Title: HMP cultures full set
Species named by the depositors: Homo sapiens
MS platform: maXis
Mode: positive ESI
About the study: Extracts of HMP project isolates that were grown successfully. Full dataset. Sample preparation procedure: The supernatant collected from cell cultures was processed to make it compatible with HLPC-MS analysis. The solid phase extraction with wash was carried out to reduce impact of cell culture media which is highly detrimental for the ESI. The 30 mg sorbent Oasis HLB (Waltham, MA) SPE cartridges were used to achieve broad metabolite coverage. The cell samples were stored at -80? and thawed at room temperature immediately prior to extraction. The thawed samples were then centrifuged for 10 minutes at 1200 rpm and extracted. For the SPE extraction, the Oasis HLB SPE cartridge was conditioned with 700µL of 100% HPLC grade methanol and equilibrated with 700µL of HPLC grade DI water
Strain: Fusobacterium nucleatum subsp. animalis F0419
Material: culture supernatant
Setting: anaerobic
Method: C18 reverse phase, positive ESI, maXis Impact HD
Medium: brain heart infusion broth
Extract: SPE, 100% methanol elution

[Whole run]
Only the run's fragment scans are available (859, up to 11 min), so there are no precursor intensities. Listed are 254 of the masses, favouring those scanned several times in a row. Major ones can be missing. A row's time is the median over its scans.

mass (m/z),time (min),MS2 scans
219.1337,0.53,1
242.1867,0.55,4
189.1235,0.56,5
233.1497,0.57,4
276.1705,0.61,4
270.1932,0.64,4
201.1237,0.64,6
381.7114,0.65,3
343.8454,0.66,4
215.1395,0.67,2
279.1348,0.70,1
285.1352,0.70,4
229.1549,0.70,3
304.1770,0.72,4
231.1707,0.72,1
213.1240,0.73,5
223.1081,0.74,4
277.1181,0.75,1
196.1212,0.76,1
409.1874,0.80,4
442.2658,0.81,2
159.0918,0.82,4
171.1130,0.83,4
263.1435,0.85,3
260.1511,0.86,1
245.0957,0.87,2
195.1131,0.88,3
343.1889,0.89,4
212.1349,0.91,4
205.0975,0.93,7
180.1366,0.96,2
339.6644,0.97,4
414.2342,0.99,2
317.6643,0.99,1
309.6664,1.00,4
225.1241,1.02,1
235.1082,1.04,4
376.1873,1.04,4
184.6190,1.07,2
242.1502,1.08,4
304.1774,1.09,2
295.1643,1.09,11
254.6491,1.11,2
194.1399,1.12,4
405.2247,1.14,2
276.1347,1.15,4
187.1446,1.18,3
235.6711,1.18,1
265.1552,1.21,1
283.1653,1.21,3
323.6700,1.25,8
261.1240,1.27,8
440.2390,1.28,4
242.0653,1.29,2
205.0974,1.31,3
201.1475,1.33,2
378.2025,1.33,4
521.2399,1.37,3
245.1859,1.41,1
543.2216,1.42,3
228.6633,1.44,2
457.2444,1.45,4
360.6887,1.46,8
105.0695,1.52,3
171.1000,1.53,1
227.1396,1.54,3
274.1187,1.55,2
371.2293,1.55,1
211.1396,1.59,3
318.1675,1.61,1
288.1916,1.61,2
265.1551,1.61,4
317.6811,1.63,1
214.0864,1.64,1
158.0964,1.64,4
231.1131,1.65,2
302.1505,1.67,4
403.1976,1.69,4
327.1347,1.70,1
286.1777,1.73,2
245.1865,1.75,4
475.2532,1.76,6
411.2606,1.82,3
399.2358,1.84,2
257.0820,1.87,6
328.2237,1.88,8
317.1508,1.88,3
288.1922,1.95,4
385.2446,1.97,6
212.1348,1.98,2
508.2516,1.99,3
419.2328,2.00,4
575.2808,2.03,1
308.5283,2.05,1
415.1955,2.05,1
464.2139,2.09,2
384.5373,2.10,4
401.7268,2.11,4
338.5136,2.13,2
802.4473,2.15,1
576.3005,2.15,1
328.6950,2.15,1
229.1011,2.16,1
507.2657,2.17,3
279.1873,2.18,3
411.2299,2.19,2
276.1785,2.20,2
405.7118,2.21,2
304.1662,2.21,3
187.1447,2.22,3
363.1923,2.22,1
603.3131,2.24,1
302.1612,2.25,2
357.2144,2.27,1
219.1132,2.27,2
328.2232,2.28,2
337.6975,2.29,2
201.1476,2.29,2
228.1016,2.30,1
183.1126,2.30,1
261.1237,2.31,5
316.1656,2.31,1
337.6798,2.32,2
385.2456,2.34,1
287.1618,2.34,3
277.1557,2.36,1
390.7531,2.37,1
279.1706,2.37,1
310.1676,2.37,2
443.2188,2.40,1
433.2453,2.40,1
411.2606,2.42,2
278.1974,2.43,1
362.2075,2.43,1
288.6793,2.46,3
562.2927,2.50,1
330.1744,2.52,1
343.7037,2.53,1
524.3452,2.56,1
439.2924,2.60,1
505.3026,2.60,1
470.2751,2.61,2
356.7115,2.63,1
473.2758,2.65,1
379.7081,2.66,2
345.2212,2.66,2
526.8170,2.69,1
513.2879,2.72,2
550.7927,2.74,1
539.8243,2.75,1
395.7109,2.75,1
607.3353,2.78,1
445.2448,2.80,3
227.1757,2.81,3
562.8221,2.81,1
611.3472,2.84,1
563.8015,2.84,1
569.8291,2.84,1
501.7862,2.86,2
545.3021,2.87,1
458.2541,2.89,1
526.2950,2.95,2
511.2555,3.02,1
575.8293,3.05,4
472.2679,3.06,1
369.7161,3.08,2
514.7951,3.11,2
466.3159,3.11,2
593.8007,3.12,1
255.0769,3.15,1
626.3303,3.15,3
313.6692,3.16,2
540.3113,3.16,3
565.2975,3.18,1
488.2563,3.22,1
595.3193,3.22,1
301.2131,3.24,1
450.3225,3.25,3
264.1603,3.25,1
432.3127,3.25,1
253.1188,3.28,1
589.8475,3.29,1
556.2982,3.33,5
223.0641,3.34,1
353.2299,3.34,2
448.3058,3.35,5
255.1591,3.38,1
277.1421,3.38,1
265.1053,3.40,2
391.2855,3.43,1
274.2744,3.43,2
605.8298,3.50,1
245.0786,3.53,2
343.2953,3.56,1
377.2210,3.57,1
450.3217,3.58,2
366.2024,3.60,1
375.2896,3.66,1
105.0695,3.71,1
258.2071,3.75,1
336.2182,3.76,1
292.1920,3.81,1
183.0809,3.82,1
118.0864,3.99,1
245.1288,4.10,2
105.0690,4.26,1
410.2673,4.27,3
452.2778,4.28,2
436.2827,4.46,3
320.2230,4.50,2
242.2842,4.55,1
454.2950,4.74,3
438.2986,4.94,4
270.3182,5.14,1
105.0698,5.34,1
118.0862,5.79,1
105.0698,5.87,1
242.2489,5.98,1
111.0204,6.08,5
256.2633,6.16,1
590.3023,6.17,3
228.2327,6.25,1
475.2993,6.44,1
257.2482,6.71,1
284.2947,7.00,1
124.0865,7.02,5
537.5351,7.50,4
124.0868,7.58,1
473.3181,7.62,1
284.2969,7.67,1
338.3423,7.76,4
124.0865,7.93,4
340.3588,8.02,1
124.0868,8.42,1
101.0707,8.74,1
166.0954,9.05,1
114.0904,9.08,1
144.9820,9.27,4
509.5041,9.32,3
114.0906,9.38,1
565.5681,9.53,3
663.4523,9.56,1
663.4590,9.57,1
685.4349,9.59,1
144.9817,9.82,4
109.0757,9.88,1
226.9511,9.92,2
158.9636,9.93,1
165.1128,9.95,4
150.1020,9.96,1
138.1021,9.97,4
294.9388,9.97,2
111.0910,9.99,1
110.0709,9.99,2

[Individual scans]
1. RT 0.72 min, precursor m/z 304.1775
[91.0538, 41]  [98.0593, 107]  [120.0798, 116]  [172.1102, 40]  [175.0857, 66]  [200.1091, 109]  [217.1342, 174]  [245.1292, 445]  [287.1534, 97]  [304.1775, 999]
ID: [M+H]+ of C15H21N5O2; probably N=C(N)NCCCC1NC(=O)C(Cc2ccccc2)NC1=O or a near isomer. Likely class: Carboxylic acids and derivatives.
Peak formulas, by exact mass: 91.0538: C7H7+; 98.0593: C5H8NO+; 175.0857: C10H11N2O+; 217.1342: C13H17N2O+; 245.1292: C14H17N2O2+; 304.1775: C15H22N5O2+ precursor

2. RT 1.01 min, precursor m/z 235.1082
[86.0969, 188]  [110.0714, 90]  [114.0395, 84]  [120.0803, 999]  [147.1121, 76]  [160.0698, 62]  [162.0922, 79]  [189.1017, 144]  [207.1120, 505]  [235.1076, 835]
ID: [M+H]+ of C12H14N2O3; probably CYCLO(-PHE-SER), O=C1NC(Cc2ccccc2)C(=O)NC1CO or a near isomer. Likely class: Carboxylic acids and derivatives.
Peak formulas, by exact mass: 189.1017: C11H13N2O+; 207.1120: C11H15N2O2+; 235.1076: C12H15N2O3+ precursor

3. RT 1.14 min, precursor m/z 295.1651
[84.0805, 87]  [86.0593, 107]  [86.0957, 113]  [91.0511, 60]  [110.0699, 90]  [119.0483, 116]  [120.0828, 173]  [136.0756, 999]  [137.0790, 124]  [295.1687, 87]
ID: [M+H]+ of C15H22N2O4; probably H-Tyr-Leu-OH, CC(C)CC(NC(=O)C(N)Cc1ccc(O)cc1)C(=O)O or a near isomer. Likely class: Carboxylic acids and derivatives. This scan alone may not settle the call.
Ranked candidates for C15H22N2O4 [M+H]+: H-Tyr-Leu-OH, CC(C)CC(NC(=O)C(N)Cc1ccc(O)cc1)C(=O)O (24%); H-Tyr-Ile-OH, CCC(C)C(NC(=O)C(N)Cc1ccc(O)cc1)C(=O)O (10%); H-Leu-Tyr-OH, CC(C)CC(N)C(=O)NC(Cc1ccc(O)cc1)C(=O)O (3%); something else (63%)
Peak formulas, by exact mass: 84.0805: C5H10N+; 86.0593: C4H8NO+; 86.0957: C5H12N+; 119.0483: C8H7O+; 136.0756: C8H10NO+

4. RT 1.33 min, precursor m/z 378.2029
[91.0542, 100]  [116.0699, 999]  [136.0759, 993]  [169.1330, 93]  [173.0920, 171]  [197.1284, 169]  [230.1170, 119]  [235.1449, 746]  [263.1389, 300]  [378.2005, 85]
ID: [M+H]+ of C19H27N3O5; a weak lead is Tyr-Val-Pro, CC(C)C(NC(=O)C(N)Cc1ccc(O)cc1)C(=O)N1CCCC1C(=O)O or something close to it. Likely class: Carboxylic acids and derivatives.
Peak formulas, by exact mass: 91.0542: C7H7+; 116.0699: C5H10NO2+; 136.0759: C8H10NO+; 169.1330: C9H17N2O+; 173.0920: C7H13N2O3+; 197.1284: C10H17N2O2+; 230.1170: C14H16NO2+; 235.1449: C13H19N2O2+; 263.1389: C14H19N2O3+; 378.2005: C19H28N3O5+ precursor

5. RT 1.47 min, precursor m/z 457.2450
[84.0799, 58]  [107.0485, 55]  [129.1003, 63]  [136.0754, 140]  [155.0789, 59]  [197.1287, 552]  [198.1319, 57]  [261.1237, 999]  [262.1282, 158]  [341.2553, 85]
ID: [M+H]+ of C24H32N4O5; a weak lead is Mabetailiamide, CC(C)C1NC(=O)C2CCCN2C(=O)C(Cc2ccc(O)cc2)NC(=O)C2CCCN2C1=O or something close to it. Likely class: Carboxylic acids and derivatives.
Peak formulas, by exact mass: 84.0799: C5H10N+; 107.0485: C7H7O+; 136.0754: C8H10NO+; 197.1287: C10H17N2O2+; 261.1237: C14H17N2O3+

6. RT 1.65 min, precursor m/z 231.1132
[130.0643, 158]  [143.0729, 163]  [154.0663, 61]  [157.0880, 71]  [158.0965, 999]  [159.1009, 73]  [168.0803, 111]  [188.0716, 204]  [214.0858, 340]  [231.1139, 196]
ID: [M+H]+ of Tetrahydroharman-3-carboxylic acid (C13H14N2O2); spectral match. CC1NC(C(=O)O)Cc2c1[nH]c1ccccc21 Isomers are not excluded. Class: Alkaloids and derivatives > Harmala alkaloids.
Peak formulas, by exact mass: 130.0643: C9H8N+ indolylmethyl (quinolinium); 143.0729: C10H9N+•; 158.0965: C11H12N+; 168.0803: C12H10N+; 214.0858: C13H12NO2+; 231.1139: C13H15N2O2+ precursor

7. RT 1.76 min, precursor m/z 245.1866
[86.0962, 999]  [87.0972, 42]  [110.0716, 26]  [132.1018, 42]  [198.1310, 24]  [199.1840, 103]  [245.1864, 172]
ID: [M+H]+ of Leucylleucine (C12H24N2O3); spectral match. CC(C)CC(N)C(=O)NC(CC(C)C)C(=O)O The isomer H-Leu-Ile-OH (CCC(C)C(NC(=O)C(N)CC(C)C)C(=O)O) fits about as well. Class: Carboxylic acids and derivatives.
Peak formulas, by exact mass: 86.0962: C5H12N+; 132.1018: C6H14NO2+; 245.1864: C12H25N2O3+ precursor

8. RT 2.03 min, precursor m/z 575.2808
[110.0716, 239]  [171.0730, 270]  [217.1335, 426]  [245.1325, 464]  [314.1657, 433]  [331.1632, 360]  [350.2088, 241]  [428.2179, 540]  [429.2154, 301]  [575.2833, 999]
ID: [M+H]+ of C27H38N6O8; a weak lead is NC(=O)CCC(NC(=O)C1CCCN1C(=O)C1CCCN1C(=O)C(N)Cc1ccccc1)C(=O)NC(CO)C(=O)O or something close to it. Likely class: Polypeptides. This scan alone may not settle the call.
Peak formulas, by exact mass: 110.0716: C5H8N3+; 217.1335: C13H17N2O+; 245.1325: C19H17+; 428.2179: C23H30N3O5+; 575.2833: C27H39N6O8+ precursor

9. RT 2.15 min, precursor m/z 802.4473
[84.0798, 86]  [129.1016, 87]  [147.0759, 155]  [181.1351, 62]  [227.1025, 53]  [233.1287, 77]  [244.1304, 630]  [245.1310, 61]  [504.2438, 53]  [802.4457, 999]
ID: [M+H]+ of C38H59N9O10; a weak lead is CC(NC(=O)C(N)CCCCN)C(=O)NC(C(=O)N1CCCC1C(=O)NC(Cc1ccc(O)cc1)C(=O)N1CCCC1C(=O)NC(CCC(N)=O)C(=O)O)C(C)C or something close to it.
Peak formulas, by exact mass: 84.0798: C5H10N+; 129.1016: C6H13N2O+; 147.0759: C5H11N2O3+; 233.1287: C13H17N2O2+; 244.1304: C11H14N7+; 504.2438: C24H34N5O7+; 802.4457: C38H60N9O10+ precursor

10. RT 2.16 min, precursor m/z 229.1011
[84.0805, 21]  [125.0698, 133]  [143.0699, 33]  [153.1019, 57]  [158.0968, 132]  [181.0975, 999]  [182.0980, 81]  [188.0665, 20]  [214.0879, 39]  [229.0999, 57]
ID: [M+H]+ of C10H16N2O2S; a weak lead is cyclo(methionylpropyl), CSCCC1NC(=O)C2CCCN2C1=O or something close to it. This scan alone may not settle the call.
Peak formulas, by exact mass: 125.0698: C6H9N2O+; 153.1019: C8H13N2O+; 181.0975: C9H13N2O2+; 229.0999: C10H17N2O2S+ precursor

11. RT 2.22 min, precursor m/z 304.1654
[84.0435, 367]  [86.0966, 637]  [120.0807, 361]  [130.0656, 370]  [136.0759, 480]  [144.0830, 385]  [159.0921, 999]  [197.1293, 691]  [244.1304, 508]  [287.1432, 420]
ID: [M+H]+ of C16H21N3O3; a weak lead is Val-trp, CC(C)C(N)C(=O)NC(Cc1c[nH]c2ccccc12)C(=O)O or something close to it.
Ranked candidates for C16H21N3O3 [M+H]+: Val-trp, CC(C)C(N)C(=O)NC(Cc1c[nH]c2ccccc12)C(=O)O (19%); tryptophylvaline, CC(C)C(NC(=O)C(N)Cc1c[nH]c2ccccc12)C(=O)O (17%); something else (64%)
Peak formulas, by exact mass: 84.0435: C4H6NO+; 86.0966: C5H12N+; 130.0656: C9H8N+; 136.0759: C8H10NO+; 159.0921: C10H11N2+

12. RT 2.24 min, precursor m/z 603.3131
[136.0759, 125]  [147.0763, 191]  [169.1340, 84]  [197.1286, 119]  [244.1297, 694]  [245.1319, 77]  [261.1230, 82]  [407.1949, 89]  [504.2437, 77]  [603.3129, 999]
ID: [M+H]+ of C29H42N6O8; probably CC(C)C(N)C(=O)N1CCCC1C(=O)NC(Cc1ccc(O)cc1)C(=O)N1CCCC1C(=O)NC(CCC(N)=O)C(=O)O or a near isomer. Likely class: Polypeptides.
Peak formulas, by exact mass: 136.0759: C8H10NO+; 147.0763: C5H11N2O3+; 169.1340: C9H17N2O+; 197.1286: C10H17N2O2+; 244.1297: C10H18N3O4+; 261.1230: C14H17N2O3+; 407.1949: C24H27N2O4+; 504.2437: C24H34N5O7+; 603.3129: C29H43N6O8+ precursor

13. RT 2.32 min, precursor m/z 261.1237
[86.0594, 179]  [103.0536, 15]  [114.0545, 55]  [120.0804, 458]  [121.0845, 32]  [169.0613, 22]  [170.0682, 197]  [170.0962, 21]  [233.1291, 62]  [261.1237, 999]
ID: Formula C14H16N2O3, ion [M+H]+. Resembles cyclo(Phe-4-Hyp) (O=C1NC(Cc2ccccc2)C(=O)N2CC(O)CC12) but not peak for peak; possibly an isomer. (Organic acids and derivatives > Carboxylic acids and derivatives).
Peak formulas, by exact mass: 103.0536: C8H7+; 114.0545: C5H8NO2+; 170.0682: C7H10N2O3+•; 233.1291: C13H17N2O2+; 261.1237: C14H17N2O3+ precursor

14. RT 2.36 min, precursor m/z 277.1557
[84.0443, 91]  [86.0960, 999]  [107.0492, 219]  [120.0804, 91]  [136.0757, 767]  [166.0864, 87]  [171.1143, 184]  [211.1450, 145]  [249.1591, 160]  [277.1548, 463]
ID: Tentative: Cyclo(Tyr-Leu) (C15H20N2O3, [M+H]+), C1(=O)NC(Cc2ccc(O)cc2)C(=O)NC1CC(C)C, or a close isomer. (Organic acids and derivatives / Carboxylic acids and derivatives).
Peak formulas, by exact mass: 86.0960: C5H12N+; 107.0492: C7H7O+; 136.0757: C8H10NO+; 249.1591: C14H21N2O2+; 277.1548: C15H21N2O3+ precursor

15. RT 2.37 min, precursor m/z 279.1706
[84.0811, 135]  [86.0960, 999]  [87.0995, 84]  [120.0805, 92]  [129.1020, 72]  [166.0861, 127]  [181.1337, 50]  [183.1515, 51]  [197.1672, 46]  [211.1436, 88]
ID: [M+H]+ of C15H22N2O3; a weak lead is H-Leu-Phe-OH, CC(C)CC(N)C(=O)NC(Cc1ccccc1)C(=O)O or something close to it. Likely class: Carboxylic acids and derivatives.
Ranked candidates for C15H22N2O3 [M+H]+: H-Leu-Phe-OH, CC(C)CC(N)C(=O)NC(Cc1ccccc1)C(=O)O (8%); H-Ile-Phe, CCC(C)C(N)C(=O)NC(Cc1ccccc1)C(=O)O (7%); something else (85%)
Peak formulas, by exact mass: 84.0811: C5H10N+; 86.0960: C5H12N+; 129.1020: C6H13N2O+; 166.0861: C9H12NO2+; 181.1337: C10H17N2O+; 211.1436: C11H19N2O2+

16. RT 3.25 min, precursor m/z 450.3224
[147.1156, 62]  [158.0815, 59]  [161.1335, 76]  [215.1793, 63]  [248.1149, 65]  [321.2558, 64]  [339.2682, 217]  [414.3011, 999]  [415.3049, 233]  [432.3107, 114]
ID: Level 3: C26H43NO5 | [M+H]+ | Glycoursodeoxycholic acid or isomer | CC(CCC(=O)NCC(=O)O)C1CCC2C3C(O)CC4CC(O)CCC4(C)C3CCC12C The isomer glycodeoxycholic acid (CC(CCC(=O)NCC(=O)O)C1CCC2C3CCC4CC(O)CCC4(C)C3CC(O)C12C) fits about as well. Belongs to Lipids and lipid-like molecules / Steroids and steroid derivatives.
Peak formulas, by exact mass: 147.1156: C11H15+; 158.0815: C7H12NO3+; 215.1793: C16H23+; 321.2558: C24H33+; 339.2682: C24H35O+; 414.3011: C26H40NO3+; 432.3107: C26H42NO4+

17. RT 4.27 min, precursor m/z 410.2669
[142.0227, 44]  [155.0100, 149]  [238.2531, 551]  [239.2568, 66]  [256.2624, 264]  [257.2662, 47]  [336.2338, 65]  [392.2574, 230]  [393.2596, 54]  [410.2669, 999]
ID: Likely the lipid LPE O-14:1 (C19H40NO6P, [M+H]+). This scan alone may not settle the call.
Peak formulas, by exact mass: 155.0100: C3H8O5P+; 238.2531: C16H32N+; 256.2624: C16H34NO+; 410.2669: C19H41NO6P+ precursor

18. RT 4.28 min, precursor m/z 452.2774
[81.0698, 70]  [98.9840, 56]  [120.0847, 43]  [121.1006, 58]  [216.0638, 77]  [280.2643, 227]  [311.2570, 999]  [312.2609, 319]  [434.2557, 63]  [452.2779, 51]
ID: [M+H]+ of LPE 16:1, C21H42NO7P (rule-based lipid annotation). The chain is known only by its carbons and double bonds.
Peak formulas, by exact mass: 81.0698: C6H9+; 98.9840: H4O4P+; 121.1006: C9H13+; 216.0638: C5H15NO6P+; 280.2643: C18H34NO+; 311.2570: C19H35O3+; 452.2779: C21H43NO7P+ precursor

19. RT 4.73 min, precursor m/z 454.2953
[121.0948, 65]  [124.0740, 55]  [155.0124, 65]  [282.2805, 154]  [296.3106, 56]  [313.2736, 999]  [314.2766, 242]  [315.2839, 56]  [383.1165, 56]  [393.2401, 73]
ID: LPE 16:0, C21H44NO7P, [M+H]+; lysophosphatidylethanolamine by its class-specific fragments. The spectrum gives chain length, not branching or attachment site.
Peak formulas, by exact mass: 313.2736: C19H37O3+; 393.2401: C19H38O6P+

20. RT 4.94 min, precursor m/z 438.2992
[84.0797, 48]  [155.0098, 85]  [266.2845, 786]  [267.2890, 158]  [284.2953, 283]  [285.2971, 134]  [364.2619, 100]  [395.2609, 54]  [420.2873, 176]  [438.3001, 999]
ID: Level 3: C21H44NO6P | [M+H]+ | LPE O-16:1 or isomer. Double-bond position and branching are not determined. Compound class: ether lysophosphatidylethanolamine.
Peak formulas, by exact mass: 84.0797: C5H10N+; 155.0098: C3H8O5P+; 266.2845: C18H36N+; 284.2953: C18H38NO+; 364.2619: C18H39NO4P+; 420.2873: C21H43NO5P+; 438.3001: C21H45NO6P+ precursor

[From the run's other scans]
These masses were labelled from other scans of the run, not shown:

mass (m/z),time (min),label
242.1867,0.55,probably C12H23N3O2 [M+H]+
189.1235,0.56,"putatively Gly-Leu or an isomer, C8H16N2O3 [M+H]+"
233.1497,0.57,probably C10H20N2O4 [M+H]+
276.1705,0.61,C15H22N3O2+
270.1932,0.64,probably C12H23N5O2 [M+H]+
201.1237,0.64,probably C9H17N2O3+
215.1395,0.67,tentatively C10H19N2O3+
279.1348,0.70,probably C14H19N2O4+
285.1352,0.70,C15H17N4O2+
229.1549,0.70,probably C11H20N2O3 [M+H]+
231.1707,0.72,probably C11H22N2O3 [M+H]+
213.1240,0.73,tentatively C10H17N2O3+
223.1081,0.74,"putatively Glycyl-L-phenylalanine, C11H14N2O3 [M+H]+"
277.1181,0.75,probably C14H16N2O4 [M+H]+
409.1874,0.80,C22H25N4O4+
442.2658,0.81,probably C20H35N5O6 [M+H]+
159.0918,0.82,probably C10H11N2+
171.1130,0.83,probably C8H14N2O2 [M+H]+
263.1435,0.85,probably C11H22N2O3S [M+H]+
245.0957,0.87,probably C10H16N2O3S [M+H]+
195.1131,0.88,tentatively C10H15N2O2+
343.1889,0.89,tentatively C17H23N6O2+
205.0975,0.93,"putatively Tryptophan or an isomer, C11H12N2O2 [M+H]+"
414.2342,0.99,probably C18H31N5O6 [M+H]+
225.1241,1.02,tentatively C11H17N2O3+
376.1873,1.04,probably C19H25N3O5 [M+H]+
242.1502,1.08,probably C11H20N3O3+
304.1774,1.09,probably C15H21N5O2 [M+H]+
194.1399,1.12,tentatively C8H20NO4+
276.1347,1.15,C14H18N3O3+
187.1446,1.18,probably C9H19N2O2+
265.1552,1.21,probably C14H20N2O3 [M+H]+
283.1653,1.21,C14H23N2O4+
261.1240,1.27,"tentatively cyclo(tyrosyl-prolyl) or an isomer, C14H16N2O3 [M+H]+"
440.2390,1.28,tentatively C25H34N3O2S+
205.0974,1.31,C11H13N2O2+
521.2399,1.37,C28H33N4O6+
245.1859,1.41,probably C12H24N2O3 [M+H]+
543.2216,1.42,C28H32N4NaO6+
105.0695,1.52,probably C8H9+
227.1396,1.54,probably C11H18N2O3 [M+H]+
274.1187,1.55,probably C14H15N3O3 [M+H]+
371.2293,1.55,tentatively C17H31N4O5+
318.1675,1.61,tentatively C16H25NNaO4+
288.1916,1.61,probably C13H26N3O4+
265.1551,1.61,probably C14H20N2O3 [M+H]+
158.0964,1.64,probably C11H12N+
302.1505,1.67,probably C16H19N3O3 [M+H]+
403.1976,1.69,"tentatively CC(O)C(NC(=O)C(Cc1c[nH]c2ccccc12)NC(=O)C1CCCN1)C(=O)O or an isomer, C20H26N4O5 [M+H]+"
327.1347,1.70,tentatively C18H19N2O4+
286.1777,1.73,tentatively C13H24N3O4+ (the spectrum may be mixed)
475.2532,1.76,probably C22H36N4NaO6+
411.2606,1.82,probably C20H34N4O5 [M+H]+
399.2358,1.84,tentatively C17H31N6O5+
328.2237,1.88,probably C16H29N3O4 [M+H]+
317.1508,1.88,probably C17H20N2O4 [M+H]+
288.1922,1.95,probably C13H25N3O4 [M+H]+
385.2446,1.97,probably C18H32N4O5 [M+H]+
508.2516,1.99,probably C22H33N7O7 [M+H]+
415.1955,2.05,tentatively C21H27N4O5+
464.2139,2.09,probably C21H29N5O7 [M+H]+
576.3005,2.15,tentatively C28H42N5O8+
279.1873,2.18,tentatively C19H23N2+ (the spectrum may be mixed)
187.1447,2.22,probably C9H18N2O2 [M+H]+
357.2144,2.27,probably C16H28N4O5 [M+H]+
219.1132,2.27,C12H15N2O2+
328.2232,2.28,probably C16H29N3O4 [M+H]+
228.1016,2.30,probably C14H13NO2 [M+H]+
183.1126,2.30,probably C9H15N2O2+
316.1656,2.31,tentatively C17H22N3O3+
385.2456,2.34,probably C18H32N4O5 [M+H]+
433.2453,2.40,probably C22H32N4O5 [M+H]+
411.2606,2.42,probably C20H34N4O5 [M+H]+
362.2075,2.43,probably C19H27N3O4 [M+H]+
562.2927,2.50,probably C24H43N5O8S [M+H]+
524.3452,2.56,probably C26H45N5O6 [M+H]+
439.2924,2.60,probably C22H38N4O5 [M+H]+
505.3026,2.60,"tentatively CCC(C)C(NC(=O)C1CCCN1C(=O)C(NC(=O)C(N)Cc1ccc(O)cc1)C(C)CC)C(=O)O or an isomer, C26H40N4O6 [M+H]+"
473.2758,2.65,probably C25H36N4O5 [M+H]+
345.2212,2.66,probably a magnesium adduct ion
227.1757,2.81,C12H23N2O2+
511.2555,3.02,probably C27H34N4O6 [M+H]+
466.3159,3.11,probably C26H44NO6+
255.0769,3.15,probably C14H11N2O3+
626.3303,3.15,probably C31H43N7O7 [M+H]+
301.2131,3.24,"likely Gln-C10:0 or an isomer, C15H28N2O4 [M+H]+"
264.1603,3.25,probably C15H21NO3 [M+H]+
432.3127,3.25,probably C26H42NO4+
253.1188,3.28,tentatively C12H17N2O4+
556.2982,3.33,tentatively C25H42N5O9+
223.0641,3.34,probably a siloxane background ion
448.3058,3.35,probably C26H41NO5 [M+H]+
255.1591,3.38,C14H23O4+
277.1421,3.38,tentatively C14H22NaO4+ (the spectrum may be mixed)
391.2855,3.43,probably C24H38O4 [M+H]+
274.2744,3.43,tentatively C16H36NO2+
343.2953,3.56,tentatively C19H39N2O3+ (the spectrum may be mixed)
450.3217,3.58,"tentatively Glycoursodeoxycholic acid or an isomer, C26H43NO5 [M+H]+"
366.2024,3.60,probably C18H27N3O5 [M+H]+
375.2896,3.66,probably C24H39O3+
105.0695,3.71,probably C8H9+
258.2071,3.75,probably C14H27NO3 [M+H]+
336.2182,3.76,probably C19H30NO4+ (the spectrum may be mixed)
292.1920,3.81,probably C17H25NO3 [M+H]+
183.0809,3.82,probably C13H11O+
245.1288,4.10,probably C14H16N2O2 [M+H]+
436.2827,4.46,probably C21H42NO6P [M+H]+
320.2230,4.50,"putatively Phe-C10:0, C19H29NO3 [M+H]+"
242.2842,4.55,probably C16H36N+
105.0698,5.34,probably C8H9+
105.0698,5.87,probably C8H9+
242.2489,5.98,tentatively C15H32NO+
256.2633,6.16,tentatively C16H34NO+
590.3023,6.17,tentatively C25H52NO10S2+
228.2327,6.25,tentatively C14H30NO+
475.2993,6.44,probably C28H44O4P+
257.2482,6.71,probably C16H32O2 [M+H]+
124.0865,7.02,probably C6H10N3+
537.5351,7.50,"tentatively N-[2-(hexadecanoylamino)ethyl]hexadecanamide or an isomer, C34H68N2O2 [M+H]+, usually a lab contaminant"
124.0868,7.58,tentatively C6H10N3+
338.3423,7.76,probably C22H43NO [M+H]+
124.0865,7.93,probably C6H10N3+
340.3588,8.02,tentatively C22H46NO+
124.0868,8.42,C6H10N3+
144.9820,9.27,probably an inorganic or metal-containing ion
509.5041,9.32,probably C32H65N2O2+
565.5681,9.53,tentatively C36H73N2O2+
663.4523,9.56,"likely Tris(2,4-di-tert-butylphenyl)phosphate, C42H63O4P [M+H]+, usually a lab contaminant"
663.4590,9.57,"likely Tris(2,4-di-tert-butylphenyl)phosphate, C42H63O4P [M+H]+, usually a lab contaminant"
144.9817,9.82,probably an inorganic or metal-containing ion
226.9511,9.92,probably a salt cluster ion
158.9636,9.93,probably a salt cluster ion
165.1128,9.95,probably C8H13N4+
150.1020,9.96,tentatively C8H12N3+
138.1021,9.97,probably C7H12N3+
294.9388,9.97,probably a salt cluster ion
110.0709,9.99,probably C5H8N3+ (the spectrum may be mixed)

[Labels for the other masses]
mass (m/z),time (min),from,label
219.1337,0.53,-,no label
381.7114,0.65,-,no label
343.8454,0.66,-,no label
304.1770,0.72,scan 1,"likely N=C(N)NCCCC1NC(=O)C(Cc2ccccc2)NC1=O or an isomer, C15H21N5O2 [M+H]+"
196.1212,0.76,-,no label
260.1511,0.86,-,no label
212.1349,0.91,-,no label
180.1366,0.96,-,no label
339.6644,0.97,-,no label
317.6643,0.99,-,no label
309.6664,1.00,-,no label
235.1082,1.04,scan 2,"likely CYCLO(-PHE-SER) or an isomer, C12H14N2O3 [M+H]+"
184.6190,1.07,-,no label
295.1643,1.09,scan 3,"likely H-Tyr-Leu-OH or an isomer, C15H22N2O4 [M+H]+"
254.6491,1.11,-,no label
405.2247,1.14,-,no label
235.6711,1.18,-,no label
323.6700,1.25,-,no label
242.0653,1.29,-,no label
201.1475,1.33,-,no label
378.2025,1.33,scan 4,"tentatively Tyr-Val-Pro or an isomer, C19H27N3O5 [M+H]+"
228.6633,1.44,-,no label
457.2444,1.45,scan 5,"tentatively Mabetailiamide or an isomer, C24H32N4O5 [M+H]+"
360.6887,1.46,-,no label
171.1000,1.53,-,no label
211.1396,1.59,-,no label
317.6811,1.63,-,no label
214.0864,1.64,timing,probably [M+H-NH3]+ of the molecule that gives 231.1131 (putatively Tetrahydroharman-3-carboxylic acid)
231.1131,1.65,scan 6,"putatively Tetrahydroharman-3-carboxylic acid, C13H14N2O2 [M+H]+"
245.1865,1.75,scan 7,"putatively Leucylleucine or an isomer, C12H24N2O3 [M+H]+"
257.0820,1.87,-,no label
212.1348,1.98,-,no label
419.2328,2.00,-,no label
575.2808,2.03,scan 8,"tentatively NC(=O)CCC(NC(=O)C1CCCN1C(=O)C1CCCN1C(=O)C(N)Cc1ccccc1)C(=O)NC(CO)C(=O)O or an isomer, C27H38N6O8 [M+H]+"
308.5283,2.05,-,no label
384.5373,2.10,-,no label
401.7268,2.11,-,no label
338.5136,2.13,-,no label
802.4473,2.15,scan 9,"tentatively CC(NC(=O)C(N)CCCCN)C(=O)NC(C(=O)N1CCCC1C(=O)NC(Cc1ccc(O)cc1)C(=O)N1CCCC1C(=O)NC(CCC(N)=O)C(=O)O)C(C)C or an isomer, C38H59N9O10 [M+H]+"
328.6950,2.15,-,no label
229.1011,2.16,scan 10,"tentatively cyclo(methionylpropyl) or an isomer, C10H16N2O2S [M+H]+"
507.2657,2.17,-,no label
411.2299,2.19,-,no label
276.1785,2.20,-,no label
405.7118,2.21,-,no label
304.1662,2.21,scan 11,"tentatively Val-trp or an isomer, C16H21N3O3 [M+H]+"
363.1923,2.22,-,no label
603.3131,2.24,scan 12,"likely CC(C)C(N)C(=O)N1CCCC1C(=O)NC(Cc1ccc(O)cc1)C(=O)N1CCCC1C(=O)NC(CCC(N)=O)C(=O)O or an isomer, C29H42N6O8 [M+H]+"
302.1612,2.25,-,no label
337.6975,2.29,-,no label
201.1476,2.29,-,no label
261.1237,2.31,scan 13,"tentatively cyclo(Phe-4-Hyp) or an isomer, C14H16N2O3 [M+H]+"
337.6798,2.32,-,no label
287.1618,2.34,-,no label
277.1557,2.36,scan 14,"tentatively Cyclo(Tyr-Leu) or an isomer, C15H20N2O3 [M+H]+"
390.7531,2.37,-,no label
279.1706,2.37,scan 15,"tentatively H-Leu-Phe-OH or an isomer, C15H22N2O3 [M+H]+"
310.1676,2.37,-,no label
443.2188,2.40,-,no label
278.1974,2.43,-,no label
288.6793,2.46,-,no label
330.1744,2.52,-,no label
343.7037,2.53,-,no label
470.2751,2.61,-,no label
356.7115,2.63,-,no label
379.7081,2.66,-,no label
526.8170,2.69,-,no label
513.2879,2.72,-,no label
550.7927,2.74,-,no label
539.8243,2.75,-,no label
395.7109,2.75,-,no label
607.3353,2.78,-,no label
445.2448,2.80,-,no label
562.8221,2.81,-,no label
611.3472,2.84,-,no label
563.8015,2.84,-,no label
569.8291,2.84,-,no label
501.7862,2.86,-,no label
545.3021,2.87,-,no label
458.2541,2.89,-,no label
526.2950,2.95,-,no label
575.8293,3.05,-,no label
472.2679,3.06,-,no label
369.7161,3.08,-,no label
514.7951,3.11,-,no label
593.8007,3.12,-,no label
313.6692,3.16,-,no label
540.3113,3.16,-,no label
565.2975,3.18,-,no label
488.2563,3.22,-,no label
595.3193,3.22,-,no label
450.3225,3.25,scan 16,"tentatively Glycoursodeoxycholic acid or an isomer, C26H43NO5 [M+H]+"
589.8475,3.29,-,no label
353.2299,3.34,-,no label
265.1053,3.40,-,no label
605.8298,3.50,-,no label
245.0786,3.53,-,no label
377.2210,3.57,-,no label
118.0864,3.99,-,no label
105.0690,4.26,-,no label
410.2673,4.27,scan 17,"likely LPE O-14:1, C19H40NO6P [M+H]+"
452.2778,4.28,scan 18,"LPE 16:1, C21H42NO7P [M+H]+"
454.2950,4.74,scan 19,"LPE 16:0, C21H44NO7P [M+H]+"
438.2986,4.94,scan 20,"tentatively LPE O-16:1 or an isomer, C21H44NO6P [M+H]+"
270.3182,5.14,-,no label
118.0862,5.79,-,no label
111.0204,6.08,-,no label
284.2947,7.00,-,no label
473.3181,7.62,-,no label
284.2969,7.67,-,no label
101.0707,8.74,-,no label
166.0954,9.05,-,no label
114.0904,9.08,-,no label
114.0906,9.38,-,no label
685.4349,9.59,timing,"probably [M+Na]+ of the molecule that gives 663.4523 (likely Tris(2,4-di-tert-butylphenyl)phosphate), usually a lab contaminant"
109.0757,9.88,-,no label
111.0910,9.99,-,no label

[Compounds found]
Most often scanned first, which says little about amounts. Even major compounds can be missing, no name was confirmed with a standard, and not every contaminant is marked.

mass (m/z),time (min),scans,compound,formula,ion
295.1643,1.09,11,likely H-Tyr-Leu-OH or an isomer,C15H22N2O4,[M+H]+
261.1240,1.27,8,tentatively cyclo(tyrosyl-prolyl) or an isomer,C14H16N2O3,[M+H]+
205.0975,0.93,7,putatively Tryptophan or an isomer,C11H12N2O2,[M+H]+
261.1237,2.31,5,tentatively cyclo(Phe-4-Hyp) or an isomer,C14H16N2O3,[M+H]+
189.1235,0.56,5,putatively Gly-Leu or an isomer,C8H16N2O3,[M+H]+
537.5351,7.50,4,"tentatively N-[2-(hexadecanoylamino)ethyl]hexadecanamide or an isomer, usually a lab contaminant",C34H68N2O2,[M+H]+
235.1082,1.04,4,likely CYCLO(-PHE-SER) or an isomer,C12H14N2O3,[M+H]+
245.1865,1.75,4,putatively Leucylleucine or an isomer,C12H24N2O3,[M+H]+
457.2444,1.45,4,tentatively Mabetailiamide or an isomer,C24H32N4O5,[M+H]+
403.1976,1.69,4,tentatively CC(O)C(NC(=O)C(Cc1c[nH]c2ccccc12)NC(=O)C1CCCN1)C(=O)O or an isomer,C20H26N4O5,[M+H]+
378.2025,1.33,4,tentatively Tyr-Val-Pro or an isomer,C19H27N3O5,[M+H]+
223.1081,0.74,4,putatively Glycyl-L-phenylalanine,C11H14N2O3,[M+H]+
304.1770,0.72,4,likely N=C(N)NCCCC1NC(=O)C(Cc2ccccc2)NC1=O or an isomer,C15H21N5O2,[M+H]+
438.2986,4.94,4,tentatively LPE O-16:1 or an isomer,C21H44NO6P,[M+H]+
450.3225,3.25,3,tentatively Glycoursodeoxycholic acid or an isomer,C26H43NO5,[M+H]+
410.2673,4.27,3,likely LPE O-14:1,C19H40NO6P,[M+H]+
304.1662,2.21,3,tentatively Val-trp or an isomer,C16H21N3O3,[M+H]+
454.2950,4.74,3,LPE 16:0,C21H44NO7P,[M+H]+
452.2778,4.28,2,LPE 16:1,C21H42NO7P,[M+H]+
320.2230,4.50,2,putatively Phe-C10:0,C19H29NO3,[M+H]+
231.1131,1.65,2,putatively Tetrahydroharman-3-carboxylic acid,C13H14N2O2,[M+H]+
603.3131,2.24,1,likely CC(C)C(N)C(=O)N1CCCC1C(=O)NC(Cc1ccc(O)cc1)C(=O)N1CCCC1C(=O)NC(CCC(N)=O)C(=O)O or an isomer,C29H42N6O8,[M+H]+
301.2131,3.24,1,likely Gln-C10:0 or an isomer,C15H28N2O4,[M+H]+
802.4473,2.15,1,tentatively CC(NC(=O)C(N)CCCCN)C(=O)NC(C(=O)N1CCCC1C(=O)NC(Cc1ccc(O)cc1)C(=O)N1CCCC1C(=O)NC(CCC(N)=O)C(=O)O)C(C)C or an isomer,C38H59N9O10,[M+H]+
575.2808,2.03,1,tentatively NC(=O)CCC(NC(=O)C1CCCN1C(=O)C1CCCN1C(=O)C(N)Cc1ccccc1)C(=O)NC(CO)C(=O)O or an isomer,C27H38N6O8,[M+H]+
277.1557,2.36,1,tentatively Cyclo(Tyr-Leu) or an isomer,C15H20N2O3,[M+H]+
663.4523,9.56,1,"likely Tris(2,4-di-tert-butylphenyl)phosphate, usually a lab contaminant",C42H63O4P,[M+H]+
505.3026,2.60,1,tentatively CCC(C)C(NC(=O)C1CCCN1C(=O)C(NC(=O)C(N)Cc1ccc(O)cc1)C(C)CC)C(=O)O or an isomer,C26H40N4O6,[M+H]+
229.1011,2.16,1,tentatively cyclo(methionylpropyl) or an isomer,C10H16N2O2S,[M+H]+
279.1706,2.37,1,tentatively H-Leu-Phe-OH or an isomer,C15H22N2O3,[M+H]+